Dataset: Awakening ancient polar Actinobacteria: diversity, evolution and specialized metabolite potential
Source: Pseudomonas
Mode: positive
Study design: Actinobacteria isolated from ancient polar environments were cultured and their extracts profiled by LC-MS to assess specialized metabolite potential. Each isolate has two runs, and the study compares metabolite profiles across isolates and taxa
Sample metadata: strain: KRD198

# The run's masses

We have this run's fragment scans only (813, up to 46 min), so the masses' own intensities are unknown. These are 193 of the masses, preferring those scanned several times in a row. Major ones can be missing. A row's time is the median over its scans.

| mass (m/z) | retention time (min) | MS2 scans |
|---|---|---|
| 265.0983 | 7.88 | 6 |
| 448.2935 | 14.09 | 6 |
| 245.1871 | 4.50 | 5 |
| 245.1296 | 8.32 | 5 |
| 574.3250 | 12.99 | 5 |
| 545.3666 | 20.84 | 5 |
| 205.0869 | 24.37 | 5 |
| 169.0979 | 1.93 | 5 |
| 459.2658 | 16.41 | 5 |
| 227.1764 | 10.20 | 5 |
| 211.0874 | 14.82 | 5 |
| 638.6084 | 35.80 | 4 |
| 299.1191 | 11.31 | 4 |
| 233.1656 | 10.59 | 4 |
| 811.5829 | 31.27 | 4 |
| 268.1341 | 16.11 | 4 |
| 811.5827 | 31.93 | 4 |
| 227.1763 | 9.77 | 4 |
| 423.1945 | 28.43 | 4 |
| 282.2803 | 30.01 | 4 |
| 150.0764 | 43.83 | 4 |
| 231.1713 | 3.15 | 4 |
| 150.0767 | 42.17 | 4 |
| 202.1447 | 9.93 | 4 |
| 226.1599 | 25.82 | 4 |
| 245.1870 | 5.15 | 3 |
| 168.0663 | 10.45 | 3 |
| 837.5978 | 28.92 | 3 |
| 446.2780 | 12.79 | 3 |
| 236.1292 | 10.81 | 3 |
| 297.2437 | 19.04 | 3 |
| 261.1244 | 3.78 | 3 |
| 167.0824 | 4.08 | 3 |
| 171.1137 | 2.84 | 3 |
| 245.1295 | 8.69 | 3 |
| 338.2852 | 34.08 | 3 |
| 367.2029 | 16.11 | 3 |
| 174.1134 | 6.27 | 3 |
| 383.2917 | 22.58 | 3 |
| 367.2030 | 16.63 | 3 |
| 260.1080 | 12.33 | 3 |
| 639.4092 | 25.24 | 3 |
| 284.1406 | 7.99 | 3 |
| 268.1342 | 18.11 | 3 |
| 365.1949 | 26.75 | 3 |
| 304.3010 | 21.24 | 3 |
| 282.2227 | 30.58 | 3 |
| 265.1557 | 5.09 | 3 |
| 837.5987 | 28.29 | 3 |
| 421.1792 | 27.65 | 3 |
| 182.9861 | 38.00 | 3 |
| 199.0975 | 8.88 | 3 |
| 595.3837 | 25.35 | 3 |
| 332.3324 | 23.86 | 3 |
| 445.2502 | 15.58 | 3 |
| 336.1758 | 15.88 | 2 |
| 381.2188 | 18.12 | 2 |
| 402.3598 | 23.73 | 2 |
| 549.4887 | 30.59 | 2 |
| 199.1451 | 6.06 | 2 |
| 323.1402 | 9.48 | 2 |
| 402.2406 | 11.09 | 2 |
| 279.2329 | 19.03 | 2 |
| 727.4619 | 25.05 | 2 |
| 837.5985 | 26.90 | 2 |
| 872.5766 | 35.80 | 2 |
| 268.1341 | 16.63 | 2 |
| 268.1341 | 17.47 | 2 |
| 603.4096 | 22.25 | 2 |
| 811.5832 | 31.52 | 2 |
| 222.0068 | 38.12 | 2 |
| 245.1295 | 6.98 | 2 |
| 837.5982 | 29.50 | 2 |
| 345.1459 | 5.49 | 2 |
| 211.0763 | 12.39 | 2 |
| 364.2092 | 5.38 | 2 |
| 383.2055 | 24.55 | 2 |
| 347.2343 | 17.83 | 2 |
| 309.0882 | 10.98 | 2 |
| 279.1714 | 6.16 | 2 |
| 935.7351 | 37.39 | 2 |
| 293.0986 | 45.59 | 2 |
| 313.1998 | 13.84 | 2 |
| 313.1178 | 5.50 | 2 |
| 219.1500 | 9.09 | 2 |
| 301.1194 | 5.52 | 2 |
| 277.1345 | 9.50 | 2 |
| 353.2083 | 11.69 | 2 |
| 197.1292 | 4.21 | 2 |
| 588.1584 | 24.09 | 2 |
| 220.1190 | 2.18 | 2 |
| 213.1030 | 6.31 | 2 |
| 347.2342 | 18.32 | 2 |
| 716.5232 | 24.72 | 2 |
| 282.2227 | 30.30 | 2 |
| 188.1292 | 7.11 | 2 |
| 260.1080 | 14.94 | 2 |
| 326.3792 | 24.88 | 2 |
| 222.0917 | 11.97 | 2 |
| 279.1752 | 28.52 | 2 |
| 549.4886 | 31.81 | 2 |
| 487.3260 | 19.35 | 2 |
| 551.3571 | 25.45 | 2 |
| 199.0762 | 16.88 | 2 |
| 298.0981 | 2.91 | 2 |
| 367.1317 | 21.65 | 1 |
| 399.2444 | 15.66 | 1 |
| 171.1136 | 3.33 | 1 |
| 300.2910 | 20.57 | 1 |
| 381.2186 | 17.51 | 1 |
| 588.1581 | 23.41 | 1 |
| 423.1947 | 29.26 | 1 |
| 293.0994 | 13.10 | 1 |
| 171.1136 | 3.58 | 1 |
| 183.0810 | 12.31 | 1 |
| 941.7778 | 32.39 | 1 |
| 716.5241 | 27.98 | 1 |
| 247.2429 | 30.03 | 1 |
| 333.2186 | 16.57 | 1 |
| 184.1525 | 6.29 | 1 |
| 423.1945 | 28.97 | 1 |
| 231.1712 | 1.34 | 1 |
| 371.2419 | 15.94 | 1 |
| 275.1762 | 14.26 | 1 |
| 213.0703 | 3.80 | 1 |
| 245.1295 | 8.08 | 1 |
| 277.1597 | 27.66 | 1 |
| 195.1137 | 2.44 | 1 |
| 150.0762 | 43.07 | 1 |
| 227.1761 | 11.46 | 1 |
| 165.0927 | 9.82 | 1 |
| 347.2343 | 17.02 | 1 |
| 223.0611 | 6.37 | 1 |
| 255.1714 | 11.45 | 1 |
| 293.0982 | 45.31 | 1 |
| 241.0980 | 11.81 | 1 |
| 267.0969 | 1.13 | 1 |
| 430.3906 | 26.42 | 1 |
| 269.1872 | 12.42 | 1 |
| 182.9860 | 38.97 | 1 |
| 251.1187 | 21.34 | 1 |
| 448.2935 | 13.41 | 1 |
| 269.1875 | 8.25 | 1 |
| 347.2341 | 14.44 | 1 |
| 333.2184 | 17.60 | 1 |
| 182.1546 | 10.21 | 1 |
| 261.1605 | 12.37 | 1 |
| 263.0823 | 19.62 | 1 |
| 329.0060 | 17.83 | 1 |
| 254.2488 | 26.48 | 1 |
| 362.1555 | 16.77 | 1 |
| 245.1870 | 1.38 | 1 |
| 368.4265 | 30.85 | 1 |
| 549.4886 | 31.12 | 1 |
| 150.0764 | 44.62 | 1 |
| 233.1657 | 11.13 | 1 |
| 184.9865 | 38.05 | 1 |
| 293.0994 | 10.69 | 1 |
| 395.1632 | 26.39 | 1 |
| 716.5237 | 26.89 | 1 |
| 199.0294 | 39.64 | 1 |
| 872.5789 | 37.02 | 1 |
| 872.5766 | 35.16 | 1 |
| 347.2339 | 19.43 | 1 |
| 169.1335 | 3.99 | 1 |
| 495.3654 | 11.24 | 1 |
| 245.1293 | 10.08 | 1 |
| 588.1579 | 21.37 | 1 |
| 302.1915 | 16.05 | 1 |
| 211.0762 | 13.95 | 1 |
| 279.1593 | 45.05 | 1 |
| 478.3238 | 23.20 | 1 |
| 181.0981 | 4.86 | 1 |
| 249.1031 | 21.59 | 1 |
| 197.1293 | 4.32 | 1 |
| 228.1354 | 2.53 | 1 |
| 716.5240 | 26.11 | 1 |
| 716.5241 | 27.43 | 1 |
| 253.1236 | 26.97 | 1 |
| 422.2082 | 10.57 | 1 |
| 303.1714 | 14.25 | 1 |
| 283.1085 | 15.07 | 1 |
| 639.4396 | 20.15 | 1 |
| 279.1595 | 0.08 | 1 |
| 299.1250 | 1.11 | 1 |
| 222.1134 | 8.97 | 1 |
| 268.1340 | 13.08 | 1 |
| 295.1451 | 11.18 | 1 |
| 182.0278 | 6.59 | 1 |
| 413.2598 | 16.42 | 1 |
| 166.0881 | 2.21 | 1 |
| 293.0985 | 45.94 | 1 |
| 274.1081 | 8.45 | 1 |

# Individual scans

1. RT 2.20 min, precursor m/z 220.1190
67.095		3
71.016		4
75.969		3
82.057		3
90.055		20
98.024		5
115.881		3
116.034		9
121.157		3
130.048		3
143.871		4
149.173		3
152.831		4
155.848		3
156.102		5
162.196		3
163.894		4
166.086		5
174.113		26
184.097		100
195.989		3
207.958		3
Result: [M+H]+ of pantothenic acid (C9H17NO5); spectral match. CC(C)(CO)C(O)C(=O)NCCC(=O)O. Belongs to Organic oxygen compounds / Organooxygen compounds.
Peak formulas, by exact mass: 90.055 C3H8NO2+; 98.024 C4H4NO2+; 116.034 C4H6NO3+ from *C(=O)NCCC(=O)O; 156.102 C8H14NO2+; 166.086 C9H12NO2+; 174.113 C8H16NO3+; 184.097 C9H14NO3+

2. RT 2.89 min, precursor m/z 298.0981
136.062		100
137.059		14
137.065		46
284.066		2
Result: [M+H]+ of C11H15N5O3S, probably 5'-methylthioadenosine, CSCC1OC(n2cnc3c(N)ncnc32)C(O)C1O. Likely class: 5'-deoxyribonucleosides.
Structure candidates for C11H15N5O3S [M+H]+, most likely first: 0.90 5'-methylthioadenosine, CSCC1OC(n2cnc3c(N)ncnc32)C(O)C1O; 0.10 not listed
Peak formulas, by exact mass: 136.062 C5H6N5+ protonated adenine; 137.059 C8H9O2+

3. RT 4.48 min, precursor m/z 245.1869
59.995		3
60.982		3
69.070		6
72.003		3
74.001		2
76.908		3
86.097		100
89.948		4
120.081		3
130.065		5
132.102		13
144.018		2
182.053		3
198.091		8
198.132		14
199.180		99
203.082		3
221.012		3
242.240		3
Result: C12H25N2O3+; most likely C12H24N2O3 as [M+H]+. No structure assigned. Likely class: Carboxylic acids and derivatives.
Structure candidates for C12H24N2O3 [M+H]+, most likely first: 0.07 H-Leu-Ile-OH, CCC(C)C(NC(=O)C(N)CC(C)C)C(=O)O; 0.07 Isoleucylisoleucine, CCC(C)C(N)C(=O)NC(C(=O)O)C(C)CC; 0.05 Leucylleucine, CC(C)CC(N)C(=O)NC(CC(C)C)C(=O)O; 0.04 H-Ile-Leu-OH, CCC(C)C(N)C(=O)NC(CC(C)C)C(=O)O; 0.77 not listed
Peak formulas, by exact mass: 69.070 C5H9+; 86.097 C5H12N+; 130.065 C9H8N+; 132.102 C6H14NO2+; 199.180 C11H23N2O+

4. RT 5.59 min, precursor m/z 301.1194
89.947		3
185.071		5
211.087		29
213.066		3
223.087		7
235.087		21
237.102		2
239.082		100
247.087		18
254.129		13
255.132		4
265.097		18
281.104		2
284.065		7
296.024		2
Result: [M+H]+ of C16H16N2O4; best candidate, uncertain: 3,4,5-trihydroxy-1-(9H-pyrido[3,4-b]indol-1-yl)pentan-1-one, O=C(CC(O)C(O)CO)c1nccc2c1[nH]c1ccccc12. Likely class: Harmala alkaloids.
Structure candidates for C16H16N2O4 [M+H]+, most likely first: 0.54 3,4,5-trihydroxy-1-(9H-pyrido[3,4-b]indol-1-yl)pentan-1-one, O=C(CC(O)C(O)CO)c1nccc2c1[nH]c1ccccc12; 0.08 3,4,5-trihydroxy-2-(9H-pyrido[3,4-b]indol-1-yl)pentanal, O=CC(c1nccc2c1[nH]c1ccccc12)C(O)C(O)CO; 0.38 not listed
Peak formulas, by exact mass: 185.071 C11H9N2O+; 211.087 C13H11N2O+; 223.087 C14H11N2O+; 235.087 C15H11N2O+; 239.082 C14H11N2O2+; 247.087 C16H11N2O+; 265.097 C16H13N2O2+

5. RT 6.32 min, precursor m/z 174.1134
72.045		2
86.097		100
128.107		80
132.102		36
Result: [M+H]+ of C8H15NO3; a weak lead is N-acetyl-l-leucine, CC(=O)NC(CC(C)C)C(=O)O or something close to it. Likely class: Carboxylic acids and derivatives.
Peak formulas, by exact mass: 86.097 C5H12N+; 128.107 C7H14NO+; 132.102 C6H14NO2+

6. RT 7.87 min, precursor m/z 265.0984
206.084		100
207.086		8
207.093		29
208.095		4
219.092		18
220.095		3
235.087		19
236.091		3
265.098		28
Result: [M+H]+ of C16H12N2O2; best candidate, uncertain: Perlolyrine, OCc1ccc(-c2nccc3c2[nH]c2ccccc23)o1.
Structure candidates for C16H12N2O2 [M+H]+, most likely first: 0.69 Perlolyrine, OCc1ccc(-c2nccc3c2[nH]c2ccccc23)o1; 0.05 [2-(9H-pyrido[3,4-b]indol-1-yl)furan-3-yl]methanol, OCc1ccoc1-c1nccc2c1[nH]c1ccccc12; 0.04 OCc1ccc(-c2nccc3[nH]c4ccccc4c23)o1; 0.22 not listed
Peak formulas, by exact mass: 206.084 C14H10N2+•; 207.093 C14H11N2+; 219.092 C15H11N2+; 235.087 C15H11N2O+; 265.098 precursor

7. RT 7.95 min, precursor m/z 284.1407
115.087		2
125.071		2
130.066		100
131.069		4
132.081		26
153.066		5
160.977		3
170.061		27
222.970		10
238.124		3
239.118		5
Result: Level 3: C16H17N3O2 | [M+H]+ | cyclo(L-Trp-L-Pro) or isomer | C1CCN2C(=O)C(Cc3c[nH]c4ccccc34)NC(=O)C12. Belongs to Carboxylic acids and derivatives.
Peak formulas, by exact mass: 115.087 C5H11N2O+; 125.071 C6H9N2O+; 130.066 C9H8N+; 132.081 C9H10N+; 153.066 C7H9N2O2+; 170.061 C11H8NO+; 239.118 C15H15N2O+

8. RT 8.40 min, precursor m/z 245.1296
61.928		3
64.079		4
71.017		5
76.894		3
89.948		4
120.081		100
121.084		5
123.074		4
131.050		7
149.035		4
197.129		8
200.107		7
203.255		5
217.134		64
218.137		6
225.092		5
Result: [M+H]+ of C14H16N2O2: cyclo(L-Phe-D-Pro), O=C1NC(Cc2ccccc2)C(=O)N2CCCC12, or an isomer much like it. Likely class: Carboxylic acids and derivatives.
Peak formulas, by exact mass: 120.081 C8H10N+; 131.050 C9H7O+; 200.107 C13H14NO+; 217.134 C13H17N2O+

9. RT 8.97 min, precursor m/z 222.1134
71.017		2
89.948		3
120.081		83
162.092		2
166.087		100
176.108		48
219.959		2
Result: [M+H]+ of C12H15NO3, probably 3-phenyl-2-(propanoylamino)propanoic acid, CCC(=O)NC(Cc1ccccc1)C(=O)O. Likely class: Carboxylic acids and derivatives.
Structure candidates for C12H15NO3 [M+H]+, most likely first: 0.74 3-phenyl-2-(propanoylamino)propanoic acid, CCC(=O)NC(Cc1ccccc1)C(=O)O; 0.26 not listed
Peak formulas, by exact mass: 120.081 C8H10N+ phenylalanine immonium; 166.087 C9H12NO2+ from *NC(Cc1ccccc1)C(=O)O; 176.108 C11H14NO+

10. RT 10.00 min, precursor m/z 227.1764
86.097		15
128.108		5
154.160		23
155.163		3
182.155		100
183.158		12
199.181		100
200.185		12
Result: C12H23N2O2+; most likely C12H22N2O2 as [M+H]+. No structure assigned. Likely class: Carboxylic acids and derivatives.
Structure candidates for C12H22N2O2 [M+H]+, most likely first: 0.28 Cyclo(L-leucyl-leucyl), CC(C)CC1NC(=O)C(CC(C)C)NC1=O; 0.14 Cyclo-(Leu-Ile), CCC(C)C1N=C(O)C(CC(C)C)N=C1O; 0.07 cyclo(L-isoleucyl-isoleucyl), CCC(C)C1NC(=O)C(C(C)CC)NC1=O; 0.51 not listed
Peak formulas, by exact mass: 86.097 C5H12N+; 128.108 C7H14NO+; 154.160 C10H20N+; 182.155 C11H20NO+; 199.181 C11H23N2O+

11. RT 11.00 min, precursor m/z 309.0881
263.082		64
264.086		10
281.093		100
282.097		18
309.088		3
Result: [M+H]+ of C17H12N2O4, probably Flazin, O=C(O)c1cc2c([nH]c3ccccc32)c(-c2ccc(CO)o2)n1.
Structure candidates for C17H12N2O4 [M+H]+, most likely first: 0.76 Flazin, O=C(O)c1cc2c([nH]c3ccccc32)c(-c2ccc(CO)o2)n1; 0.24 not listed
Peak formulas, by exact mass: 263.082 C16H11N2O2+; 281.093 C16H13N2O3+; 309.088 precursor

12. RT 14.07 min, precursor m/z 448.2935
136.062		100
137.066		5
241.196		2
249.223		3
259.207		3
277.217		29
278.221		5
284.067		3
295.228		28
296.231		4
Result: C23H38N5O4+; most likely C23H37N5O4 as [M+H]+. No structure assigned.
Peak formulas, by exact mass: 136.062 C5H6N5+; 277.217 C18H29O2+; 295.228 C18H31O3+

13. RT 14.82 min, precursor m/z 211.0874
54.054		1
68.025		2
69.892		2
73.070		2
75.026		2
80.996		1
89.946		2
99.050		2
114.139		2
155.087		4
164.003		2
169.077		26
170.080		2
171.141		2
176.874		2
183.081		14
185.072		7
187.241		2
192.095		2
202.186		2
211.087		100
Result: C13H11N2O+; most likely C13H10N2O as [M+H]+. No structure assigned.
Structure candidates for C13H10N2O [M+H]+, most likely first: 0.14 1-acetyl beta carboline, CC(=O)c1nccc2c1[nH]c1ccccc12; 0.05 1-(9H-pyrido[3,4-b]indol-3-yl)ethanone, CC(=O)c1cc2c(cn1)[nH]c1ccccc12; 0.03 1-(9H-pyrrolo[3,2-h]quinolin-3-yl)ethanone, CC(=O)c1cnc2c1ccc1ccc[nH]c12; 0.78 not listed
Peak formulas, by exact mass: 155.087 C12H11+; 169.077 C11H9N2+; 185.072 C11H9N2O+; 211.087 precursor

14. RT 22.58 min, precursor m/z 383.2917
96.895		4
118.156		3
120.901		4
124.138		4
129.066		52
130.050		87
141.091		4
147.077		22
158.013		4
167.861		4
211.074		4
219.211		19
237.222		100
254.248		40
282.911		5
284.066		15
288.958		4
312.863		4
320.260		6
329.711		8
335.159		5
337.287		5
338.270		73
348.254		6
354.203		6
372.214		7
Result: Likely the lipid FA 16:1 amide of glutamine (C21H38N2O4, [M+H]+).
Peak formulas, by exact mass: 129.066 C5H9N2O2+; 130.050 C5H8NO3+; 141.091 C8H13O2+; 147.077 C5H11N2O3+; 219.211 C16H27+; 237.222 C16H29O+; 254.248 C16H32NO+; 320.260 C20H34NO2+; 337.287 C20H37N2O2+; 338.270 C20H36NO3+; 348.254 C21H34NO3+

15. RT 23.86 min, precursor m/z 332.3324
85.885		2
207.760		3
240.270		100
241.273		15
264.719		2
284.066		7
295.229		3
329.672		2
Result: Likely Benzyl-dimethyl-tetradecylammonium, CCCCCCCCCCCCCC[N+](C)(C)Cc1ccccc1 or a close isomer (C23H42N, [M]+). Likely class: Benzene and substituted derivatives. A better scan would help confirm this.
Peak formulas, by exact mass: 240.270 C16H34N+

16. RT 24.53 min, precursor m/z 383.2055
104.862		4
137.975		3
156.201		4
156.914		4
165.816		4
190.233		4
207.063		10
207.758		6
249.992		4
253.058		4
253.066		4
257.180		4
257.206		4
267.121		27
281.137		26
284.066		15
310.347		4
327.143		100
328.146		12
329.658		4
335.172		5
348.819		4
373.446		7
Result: [M+Na]+ of C18H32O7; best candidate, uncertain: Tributyl citrate, CCCCOC(=O)CC(O)(CC(=O)OCCCC)C(=O)OCCCC. Likely class: Carboxylic acids and derivatives. A better scan would help confirm this.
Structure candidates for C18H32O7 [M+Na]+, most likely first: 0.54 Tributyl citrate, CCCCOC(=O)CC(O)(CC(=O)OCCCC)C(=O)OCCCC; 0.06 C#CCOCCOCCOCCOCCOCCC(=O)OC(C)(C)C; 0.03 tris(2-methylpropyl) 2-hydroxypropane-1,2,3-tricarboxylate, CC(C)COC(=O)CC(O)(CC(=O)OCC(C)C)C(=O)OCC(C)C; 0.37 not listed
Peak formulas, by exact mass: 207.063 C9H12NaO4+; 267.121 C12H20NaO5+; 281.137 C13H22NaO5+; 327.143 C14H24NaO7+

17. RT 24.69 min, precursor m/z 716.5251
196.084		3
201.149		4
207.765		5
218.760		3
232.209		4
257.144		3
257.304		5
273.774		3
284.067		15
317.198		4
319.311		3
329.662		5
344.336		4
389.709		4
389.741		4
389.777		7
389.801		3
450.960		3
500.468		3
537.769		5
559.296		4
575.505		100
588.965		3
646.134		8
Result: Fragments are those of a phosphatidylethanolamine. Mass fits PE 34:2, C39H74NO8P, as [M+H]+.
Peak formulas, by exact mass: 575.505 C37H67O4+

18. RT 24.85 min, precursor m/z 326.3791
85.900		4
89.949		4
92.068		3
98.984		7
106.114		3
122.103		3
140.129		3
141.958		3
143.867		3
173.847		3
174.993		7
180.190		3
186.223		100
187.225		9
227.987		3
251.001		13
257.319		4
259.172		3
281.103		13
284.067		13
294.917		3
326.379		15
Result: [M]+ of C22H48N; a weak lead is Didecyl-dimethylammonium, CCCCCCCCCC[N+](C)(C)CCCCCCCCCC or something close to it. Likely class: Organonitrogen compounds.
Structure candidates for C22H48N [M]+, most likely first: 0.43 Didecyl-dimethylammonium, CCCCCCCCCC[N+](C)(C)CCCCCCCCCC; 0.57 not listed
Peak formulas, by exact mass: 186.223 C12H28N+; 326.379 precursor

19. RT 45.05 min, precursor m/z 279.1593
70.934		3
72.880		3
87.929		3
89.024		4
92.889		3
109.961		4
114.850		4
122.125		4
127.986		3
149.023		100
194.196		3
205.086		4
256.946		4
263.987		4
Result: [M+H]+ of C16H22O4; a weak lead is Dibutyl phthalate, CCCCOC(=O)c1ccccc1C(=O)OCCCC or something close to it. Likely class: Benzene and substituted derivatives.
Structure candidates for C16H22O4 [M+H]+, most likely first: 0.43 Dibutyl phthalate, CCCCOC(=O)c1ccccc1C(=O)OCCCC; 0.06 Butyl isobutyl phthalate, CCCCOC(=O)c1ccccc1C(=O)OCC(C)C; 0.05 Diisobutyl phthalate, CC(C)COC(=O)c1ccccc1C(=O)OCC(C)C; 0.46 not listed
Peak formulas, by exact mass: 149.023 C8H5O3+; 205.086 C12H13O3+

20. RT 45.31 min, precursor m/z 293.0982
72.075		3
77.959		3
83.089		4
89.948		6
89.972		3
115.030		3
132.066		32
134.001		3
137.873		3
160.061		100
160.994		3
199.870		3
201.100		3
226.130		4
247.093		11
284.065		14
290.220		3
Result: Likely EDTA, O=C(O)CN(CCN(CC(=O)O)CC(=O)O)CC(=O)O or a close isomer (C10H16N2O8, [M+H]+). Likely class: Carboxylic acids and derivatives.
Structure candidates for C10H16N2O8 [M+H]+, most likely first: 0.45 EDTA, O=C(O)CN(CCN(CC(=O)O)CC(=O)O)CC(=O)O; 0.55 not listed
Peak formulas, by exact mass: 132.066 C5H10NO3+; 160.061 C6H10NO4+; 247.093 C9H15N2O6+

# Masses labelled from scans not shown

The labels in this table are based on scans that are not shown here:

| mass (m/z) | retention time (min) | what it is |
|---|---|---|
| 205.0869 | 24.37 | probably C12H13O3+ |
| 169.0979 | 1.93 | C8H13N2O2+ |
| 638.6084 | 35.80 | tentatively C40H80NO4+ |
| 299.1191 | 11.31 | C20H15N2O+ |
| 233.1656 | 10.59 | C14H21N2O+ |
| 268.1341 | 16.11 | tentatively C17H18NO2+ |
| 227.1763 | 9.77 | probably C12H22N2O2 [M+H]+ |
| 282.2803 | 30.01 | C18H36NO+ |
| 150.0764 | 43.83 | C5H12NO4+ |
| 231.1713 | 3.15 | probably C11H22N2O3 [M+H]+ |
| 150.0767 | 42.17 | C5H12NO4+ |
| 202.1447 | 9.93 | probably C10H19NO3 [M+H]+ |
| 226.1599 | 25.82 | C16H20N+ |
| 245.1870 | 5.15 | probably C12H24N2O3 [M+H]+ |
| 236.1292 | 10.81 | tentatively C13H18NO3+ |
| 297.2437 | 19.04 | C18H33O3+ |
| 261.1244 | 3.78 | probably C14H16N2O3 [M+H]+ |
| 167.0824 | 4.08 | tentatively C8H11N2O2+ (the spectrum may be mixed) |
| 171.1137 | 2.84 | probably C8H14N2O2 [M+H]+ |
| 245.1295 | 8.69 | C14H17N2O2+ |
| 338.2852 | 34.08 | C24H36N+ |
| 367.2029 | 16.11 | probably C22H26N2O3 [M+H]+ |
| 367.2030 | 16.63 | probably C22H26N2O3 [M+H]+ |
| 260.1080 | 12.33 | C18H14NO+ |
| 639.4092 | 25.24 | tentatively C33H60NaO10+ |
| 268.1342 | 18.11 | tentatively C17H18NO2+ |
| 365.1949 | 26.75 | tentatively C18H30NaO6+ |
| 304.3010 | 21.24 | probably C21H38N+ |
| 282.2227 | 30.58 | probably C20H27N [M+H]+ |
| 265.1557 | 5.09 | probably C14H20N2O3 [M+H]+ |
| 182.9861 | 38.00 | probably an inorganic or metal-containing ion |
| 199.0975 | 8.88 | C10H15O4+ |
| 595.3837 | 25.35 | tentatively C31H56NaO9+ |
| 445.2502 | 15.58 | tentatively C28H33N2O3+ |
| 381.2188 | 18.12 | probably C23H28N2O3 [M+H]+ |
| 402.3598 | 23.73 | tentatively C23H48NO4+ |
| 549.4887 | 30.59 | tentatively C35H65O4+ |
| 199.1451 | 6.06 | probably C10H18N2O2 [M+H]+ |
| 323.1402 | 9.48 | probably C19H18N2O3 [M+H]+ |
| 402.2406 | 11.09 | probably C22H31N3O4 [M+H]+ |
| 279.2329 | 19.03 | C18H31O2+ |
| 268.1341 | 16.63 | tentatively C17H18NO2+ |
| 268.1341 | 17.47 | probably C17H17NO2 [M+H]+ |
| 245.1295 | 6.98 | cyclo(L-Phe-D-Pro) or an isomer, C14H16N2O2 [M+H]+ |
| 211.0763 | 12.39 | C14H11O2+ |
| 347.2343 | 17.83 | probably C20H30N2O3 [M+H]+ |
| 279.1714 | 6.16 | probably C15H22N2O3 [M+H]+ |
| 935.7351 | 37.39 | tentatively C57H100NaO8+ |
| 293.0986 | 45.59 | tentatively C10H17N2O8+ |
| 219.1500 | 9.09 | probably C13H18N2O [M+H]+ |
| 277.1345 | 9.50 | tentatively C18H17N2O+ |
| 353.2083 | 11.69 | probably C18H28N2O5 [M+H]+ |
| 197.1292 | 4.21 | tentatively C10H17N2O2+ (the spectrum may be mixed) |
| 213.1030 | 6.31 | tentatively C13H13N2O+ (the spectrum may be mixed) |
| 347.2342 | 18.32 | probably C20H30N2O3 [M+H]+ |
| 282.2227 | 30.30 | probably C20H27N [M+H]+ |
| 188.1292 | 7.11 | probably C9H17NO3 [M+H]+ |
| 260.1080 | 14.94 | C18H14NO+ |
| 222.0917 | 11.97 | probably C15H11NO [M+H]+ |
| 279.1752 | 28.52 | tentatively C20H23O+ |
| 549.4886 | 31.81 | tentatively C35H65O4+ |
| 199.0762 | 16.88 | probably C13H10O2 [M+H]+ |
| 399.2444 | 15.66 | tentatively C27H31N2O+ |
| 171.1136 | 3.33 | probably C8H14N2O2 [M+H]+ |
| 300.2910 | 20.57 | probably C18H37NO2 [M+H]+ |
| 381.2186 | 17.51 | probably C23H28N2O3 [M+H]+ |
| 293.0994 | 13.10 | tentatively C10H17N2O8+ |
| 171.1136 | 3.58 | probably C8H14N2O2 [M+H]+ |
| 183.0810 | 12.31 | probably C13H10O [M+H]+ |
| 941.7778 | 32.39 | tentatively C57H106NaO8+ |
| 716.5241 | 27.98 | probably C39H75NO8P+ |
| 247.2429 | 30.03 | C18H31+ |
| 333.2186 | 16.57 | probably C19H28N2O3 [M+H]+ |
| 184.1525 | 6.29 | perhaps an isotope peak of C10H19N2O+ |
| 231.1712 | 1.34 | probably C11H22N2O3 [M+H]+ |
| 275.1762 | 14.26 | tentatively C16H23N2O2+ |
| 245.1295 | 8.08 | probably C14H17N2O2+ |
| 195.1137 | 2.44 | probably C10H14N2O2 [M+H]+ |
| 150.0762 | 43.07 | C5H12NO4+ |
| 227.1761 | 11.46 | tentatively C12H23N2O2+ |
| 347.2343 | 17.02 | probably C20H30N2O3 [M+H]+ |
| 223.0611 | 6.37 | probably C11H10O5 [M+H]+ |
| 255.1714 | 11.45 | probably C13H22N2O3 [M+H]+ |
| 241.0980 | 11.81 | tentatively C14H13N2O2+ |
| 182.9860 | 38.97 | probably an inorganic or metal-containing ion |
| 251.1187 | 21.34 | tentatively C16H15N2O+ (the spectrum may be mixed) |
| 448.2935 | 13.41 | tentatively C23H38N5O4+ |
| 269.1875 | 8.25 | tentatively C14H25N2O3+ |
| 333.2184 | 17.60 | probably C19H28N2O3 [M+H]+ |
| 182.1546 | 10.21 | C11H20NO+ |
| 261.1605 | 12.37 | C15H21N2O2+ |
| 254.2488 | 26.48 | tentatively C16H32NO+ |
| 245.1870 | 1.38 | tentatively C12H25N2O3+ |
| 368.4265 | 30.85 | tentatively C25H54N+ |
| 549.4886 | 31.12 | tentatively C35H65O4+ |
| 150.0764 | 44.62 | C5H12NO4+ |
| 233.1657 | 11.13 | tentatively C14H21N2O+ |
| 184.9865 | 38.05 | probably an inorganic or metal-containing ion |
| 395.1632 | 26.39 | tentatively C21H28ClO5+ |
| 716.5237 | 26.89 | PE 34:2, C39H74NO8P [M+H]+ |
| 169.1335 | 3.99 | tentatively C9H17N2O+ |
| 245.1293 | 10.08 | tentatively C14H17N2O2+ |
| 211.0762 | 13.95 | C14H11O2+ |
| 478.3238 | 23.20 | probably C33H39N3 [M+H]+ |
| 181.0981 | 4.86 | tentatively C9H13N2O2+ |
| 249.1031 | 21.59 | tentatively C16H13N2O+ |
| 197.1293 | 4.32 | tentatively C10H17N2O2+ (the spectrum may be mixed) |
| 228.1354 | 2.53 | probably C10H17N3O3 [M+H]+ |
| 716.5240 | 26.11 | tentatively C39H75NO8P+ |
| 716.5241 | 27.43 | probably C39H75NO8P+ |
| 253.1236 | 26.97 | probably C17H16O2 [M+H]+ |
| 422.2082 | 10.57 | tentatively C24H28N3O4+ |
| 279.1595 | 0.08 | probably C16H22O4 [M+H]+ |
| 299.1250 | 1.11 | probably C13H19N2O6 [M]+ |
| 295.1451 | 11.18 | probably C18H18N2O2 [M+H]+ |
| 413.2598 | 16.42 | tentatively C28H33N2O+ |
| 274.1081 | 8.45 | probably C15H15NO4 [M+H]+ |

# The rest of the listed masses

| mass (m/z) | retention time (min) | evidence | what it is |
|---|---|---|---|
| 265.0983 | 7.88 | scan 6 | tentatively Perlolyrine, C16H12N2O2 [M+H]+ |
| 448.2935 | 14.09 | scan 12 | probably C23H37N5O4 [M+H]+ |
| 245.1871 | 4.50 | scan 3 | probably C12H24N2O3 [M+H]+ |
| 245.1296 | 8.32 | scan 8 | cyclo(L-Phe-D-Pro) or an isomer, C14H16N2O2 [M+H]+ |
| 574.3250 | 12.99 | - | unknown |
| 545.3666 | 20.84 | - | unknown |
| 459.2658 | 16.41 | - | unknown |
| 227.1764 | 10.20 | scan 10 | probably C12H22N2O2 [M+H]+ |
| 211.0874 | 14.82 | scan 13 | probably C13H10N2O [M+H]+ |
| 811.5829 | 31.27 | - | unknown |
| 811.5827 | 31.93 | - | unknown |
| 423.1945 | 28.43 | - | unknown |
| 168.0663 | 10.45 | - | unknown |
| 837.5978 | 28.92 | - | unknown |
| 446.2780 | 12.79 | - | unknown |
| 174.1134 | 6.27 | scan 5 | tentatively N-acetyl-l-leucine or an isomer, C8H15NO3 [M+H]+ |
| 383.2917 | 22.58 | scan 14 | likely FA 16:1 amide of glutamine, C21H38N2O4 [M+H]+ |
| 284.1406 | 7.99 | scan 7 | tentatively cyclo(L-Trp-L-Pro) or an isomer, C16H17N3O2 [M+H]+ |
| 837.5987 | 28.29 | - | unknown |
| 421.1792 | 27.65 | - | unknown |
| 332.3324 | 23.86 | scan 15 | likely Benzyl-dimethyl-tetradecylammonium or an isomer, C23H42N [M]+, usually a lab contaminant |
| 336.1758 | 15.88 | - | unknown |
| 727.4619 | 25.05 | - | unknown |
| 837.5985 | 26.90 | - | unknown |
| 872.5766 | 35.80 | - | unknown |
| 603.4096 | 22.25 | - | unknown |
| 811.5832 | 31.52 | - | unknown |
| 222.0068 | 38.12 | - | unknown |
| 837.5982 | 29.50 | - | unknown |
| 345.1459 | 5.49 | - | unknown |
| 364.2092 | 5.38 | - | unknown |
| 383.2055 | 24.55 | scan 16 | tentatively Tributyl citrate, C18H32O7 [M+Na]+, usually a lab contaminant |
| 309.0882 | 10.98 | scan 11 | likely Flazin, C17H12N2O4 [M+H]+ |
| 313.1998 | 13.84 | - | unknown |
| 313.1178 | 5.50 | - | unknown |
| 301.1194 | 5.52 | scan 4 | tentatively 3,4,5-trihydroxy-1-(9H-pyrido[3,4-b]indol-1-yl)pentan-1-one, C16H16N2O4 [M+H]+ |
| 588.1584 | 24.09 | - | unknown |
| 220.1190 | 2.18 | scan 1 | putatively pantothenic acid, C9H17NO5 [M+H]+ |
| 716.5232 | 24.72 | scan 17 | PE 34:2, C39H74NO8P [M+H]+ |
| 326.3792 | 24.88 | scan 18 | tentatively Didecyl-dimethylammonium or an isomer, C22H48N [M]+, usually a lab contaminant |
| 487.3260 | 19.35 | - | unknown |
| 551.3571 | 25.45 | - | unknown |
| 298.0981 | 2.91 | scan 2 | likely 5'-methylthioadenosine, C11H15N5O3S [M+H]+ |
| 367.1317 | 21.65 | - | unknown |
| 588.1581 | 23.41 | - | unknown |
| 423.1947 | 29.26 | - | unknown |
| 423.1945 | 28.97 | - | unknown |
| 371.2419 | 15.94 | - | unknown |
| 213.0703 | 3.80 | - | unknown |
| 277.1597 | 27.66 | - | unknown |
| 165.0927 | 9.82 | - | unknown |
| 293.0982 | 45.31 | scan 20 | likely EDTA or an isomer, C10H16N2O8 [M+H]+, usually a lab contaminant |
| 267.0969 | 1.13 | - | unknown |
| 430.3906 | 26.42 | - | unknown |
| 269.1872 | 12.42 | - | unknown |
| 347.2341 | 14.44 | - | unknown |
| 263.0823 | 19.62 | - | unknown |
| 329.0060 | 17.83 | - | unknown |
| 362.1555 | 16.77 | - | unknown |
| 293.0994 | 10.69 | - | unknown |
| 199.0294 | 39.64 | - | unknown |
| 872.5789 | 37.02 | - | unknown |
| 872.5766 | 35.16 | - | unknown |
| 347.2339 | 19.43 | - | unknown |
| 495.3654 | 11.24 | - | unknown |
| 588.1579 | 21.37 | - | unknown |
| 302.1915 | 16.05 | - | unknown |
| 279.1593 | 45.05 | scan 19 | tentatively Dibutyl phthalate or an isomer, C16H22O4 [M+H]+, usually a lab contaminant |
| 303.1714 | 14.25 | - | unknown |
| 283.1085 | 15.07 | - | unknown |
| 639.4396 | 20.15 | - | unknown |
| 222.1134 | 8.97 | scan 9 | likely 3-phenyl-2-(propanoylamino)propanoic acid, C12H15NO3 [M+H]+ |
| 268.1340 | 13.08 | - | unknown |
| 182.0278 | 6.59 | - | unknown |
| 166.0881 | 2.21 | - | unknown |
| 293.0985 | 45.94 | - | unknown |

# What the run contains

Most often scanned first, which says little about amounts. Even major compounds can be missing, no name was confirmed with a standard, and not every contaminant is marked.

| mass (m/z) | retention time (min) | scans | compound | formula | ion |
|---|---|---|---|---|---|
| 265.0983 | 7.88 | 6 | tentatively Perlolyrine | C16H12N2O2 | [M+H]+ |
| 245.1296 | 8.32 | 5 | cyclo(L-Phe-D-Pro) or an isomer | C14H16N2O2 | [M+H]+ |
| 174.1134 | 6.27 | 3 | tentatively N-acetyl-l-leucine or an isomer | C8H15NO3 | [M+H]+ |
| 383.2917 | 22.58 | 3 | likely FA 16:1 amide of glutamine | C21H38N2O4 | [M+H]+ |
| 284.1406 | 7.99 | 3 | tentatively cyclo(L-Trp-L-Pro) or an isomer | C16H17N3O2 | [M+H]+ |
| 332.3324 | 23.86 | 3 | likely Benzyl-dimethyl-tetradecylammonium or an isomer, usually a lab contaminant | C23H42N | [M]+ |
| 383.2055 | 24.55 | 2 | tentatively Tributyl citrate, usually a lab contaminant | C18H32O7 | [M+Na]+ |
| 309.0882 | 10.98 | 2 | likely Flazin | C17H12N2O4 | [M+H]+ |
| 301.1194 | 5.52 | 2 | tentatively 3,4,5-trihydroxy-1-(9H-pyrido[3,4-b]indol-1-yl)pentan-1-one | C16H16N2O4 | [M+H]+ |
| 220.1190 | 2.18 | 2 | putatively pantothenic acid | C9H17NO5 | [M+H]+ |
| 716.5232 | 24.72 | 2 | PE 34:2 | C39H74NO8P | [M+H]+ |
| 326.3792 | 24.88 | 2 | tentatively Didecyl-dimethylammonium or an isomer, usually a lab contaminant | C22H48N | [M]+ |
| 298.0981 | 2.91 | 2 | likely 5'-methylthioadenosine | C11H15N5O3S | [M+H]+ |
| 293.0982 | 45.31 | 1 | likely EDTA or an isomer, usually a lab contaminant | C10H16N2O8 | [M+H]+ |
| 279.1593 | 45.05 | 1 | tentatively Dibutyl phthalate or an isomer, usually a lab contaminant | C16H22O4 | [M+H]+ |
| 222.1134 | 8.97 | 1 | likely 3-phenyl-2-(propanoylamino)propanoic acid | C12H15NO3 | [M+H]+ |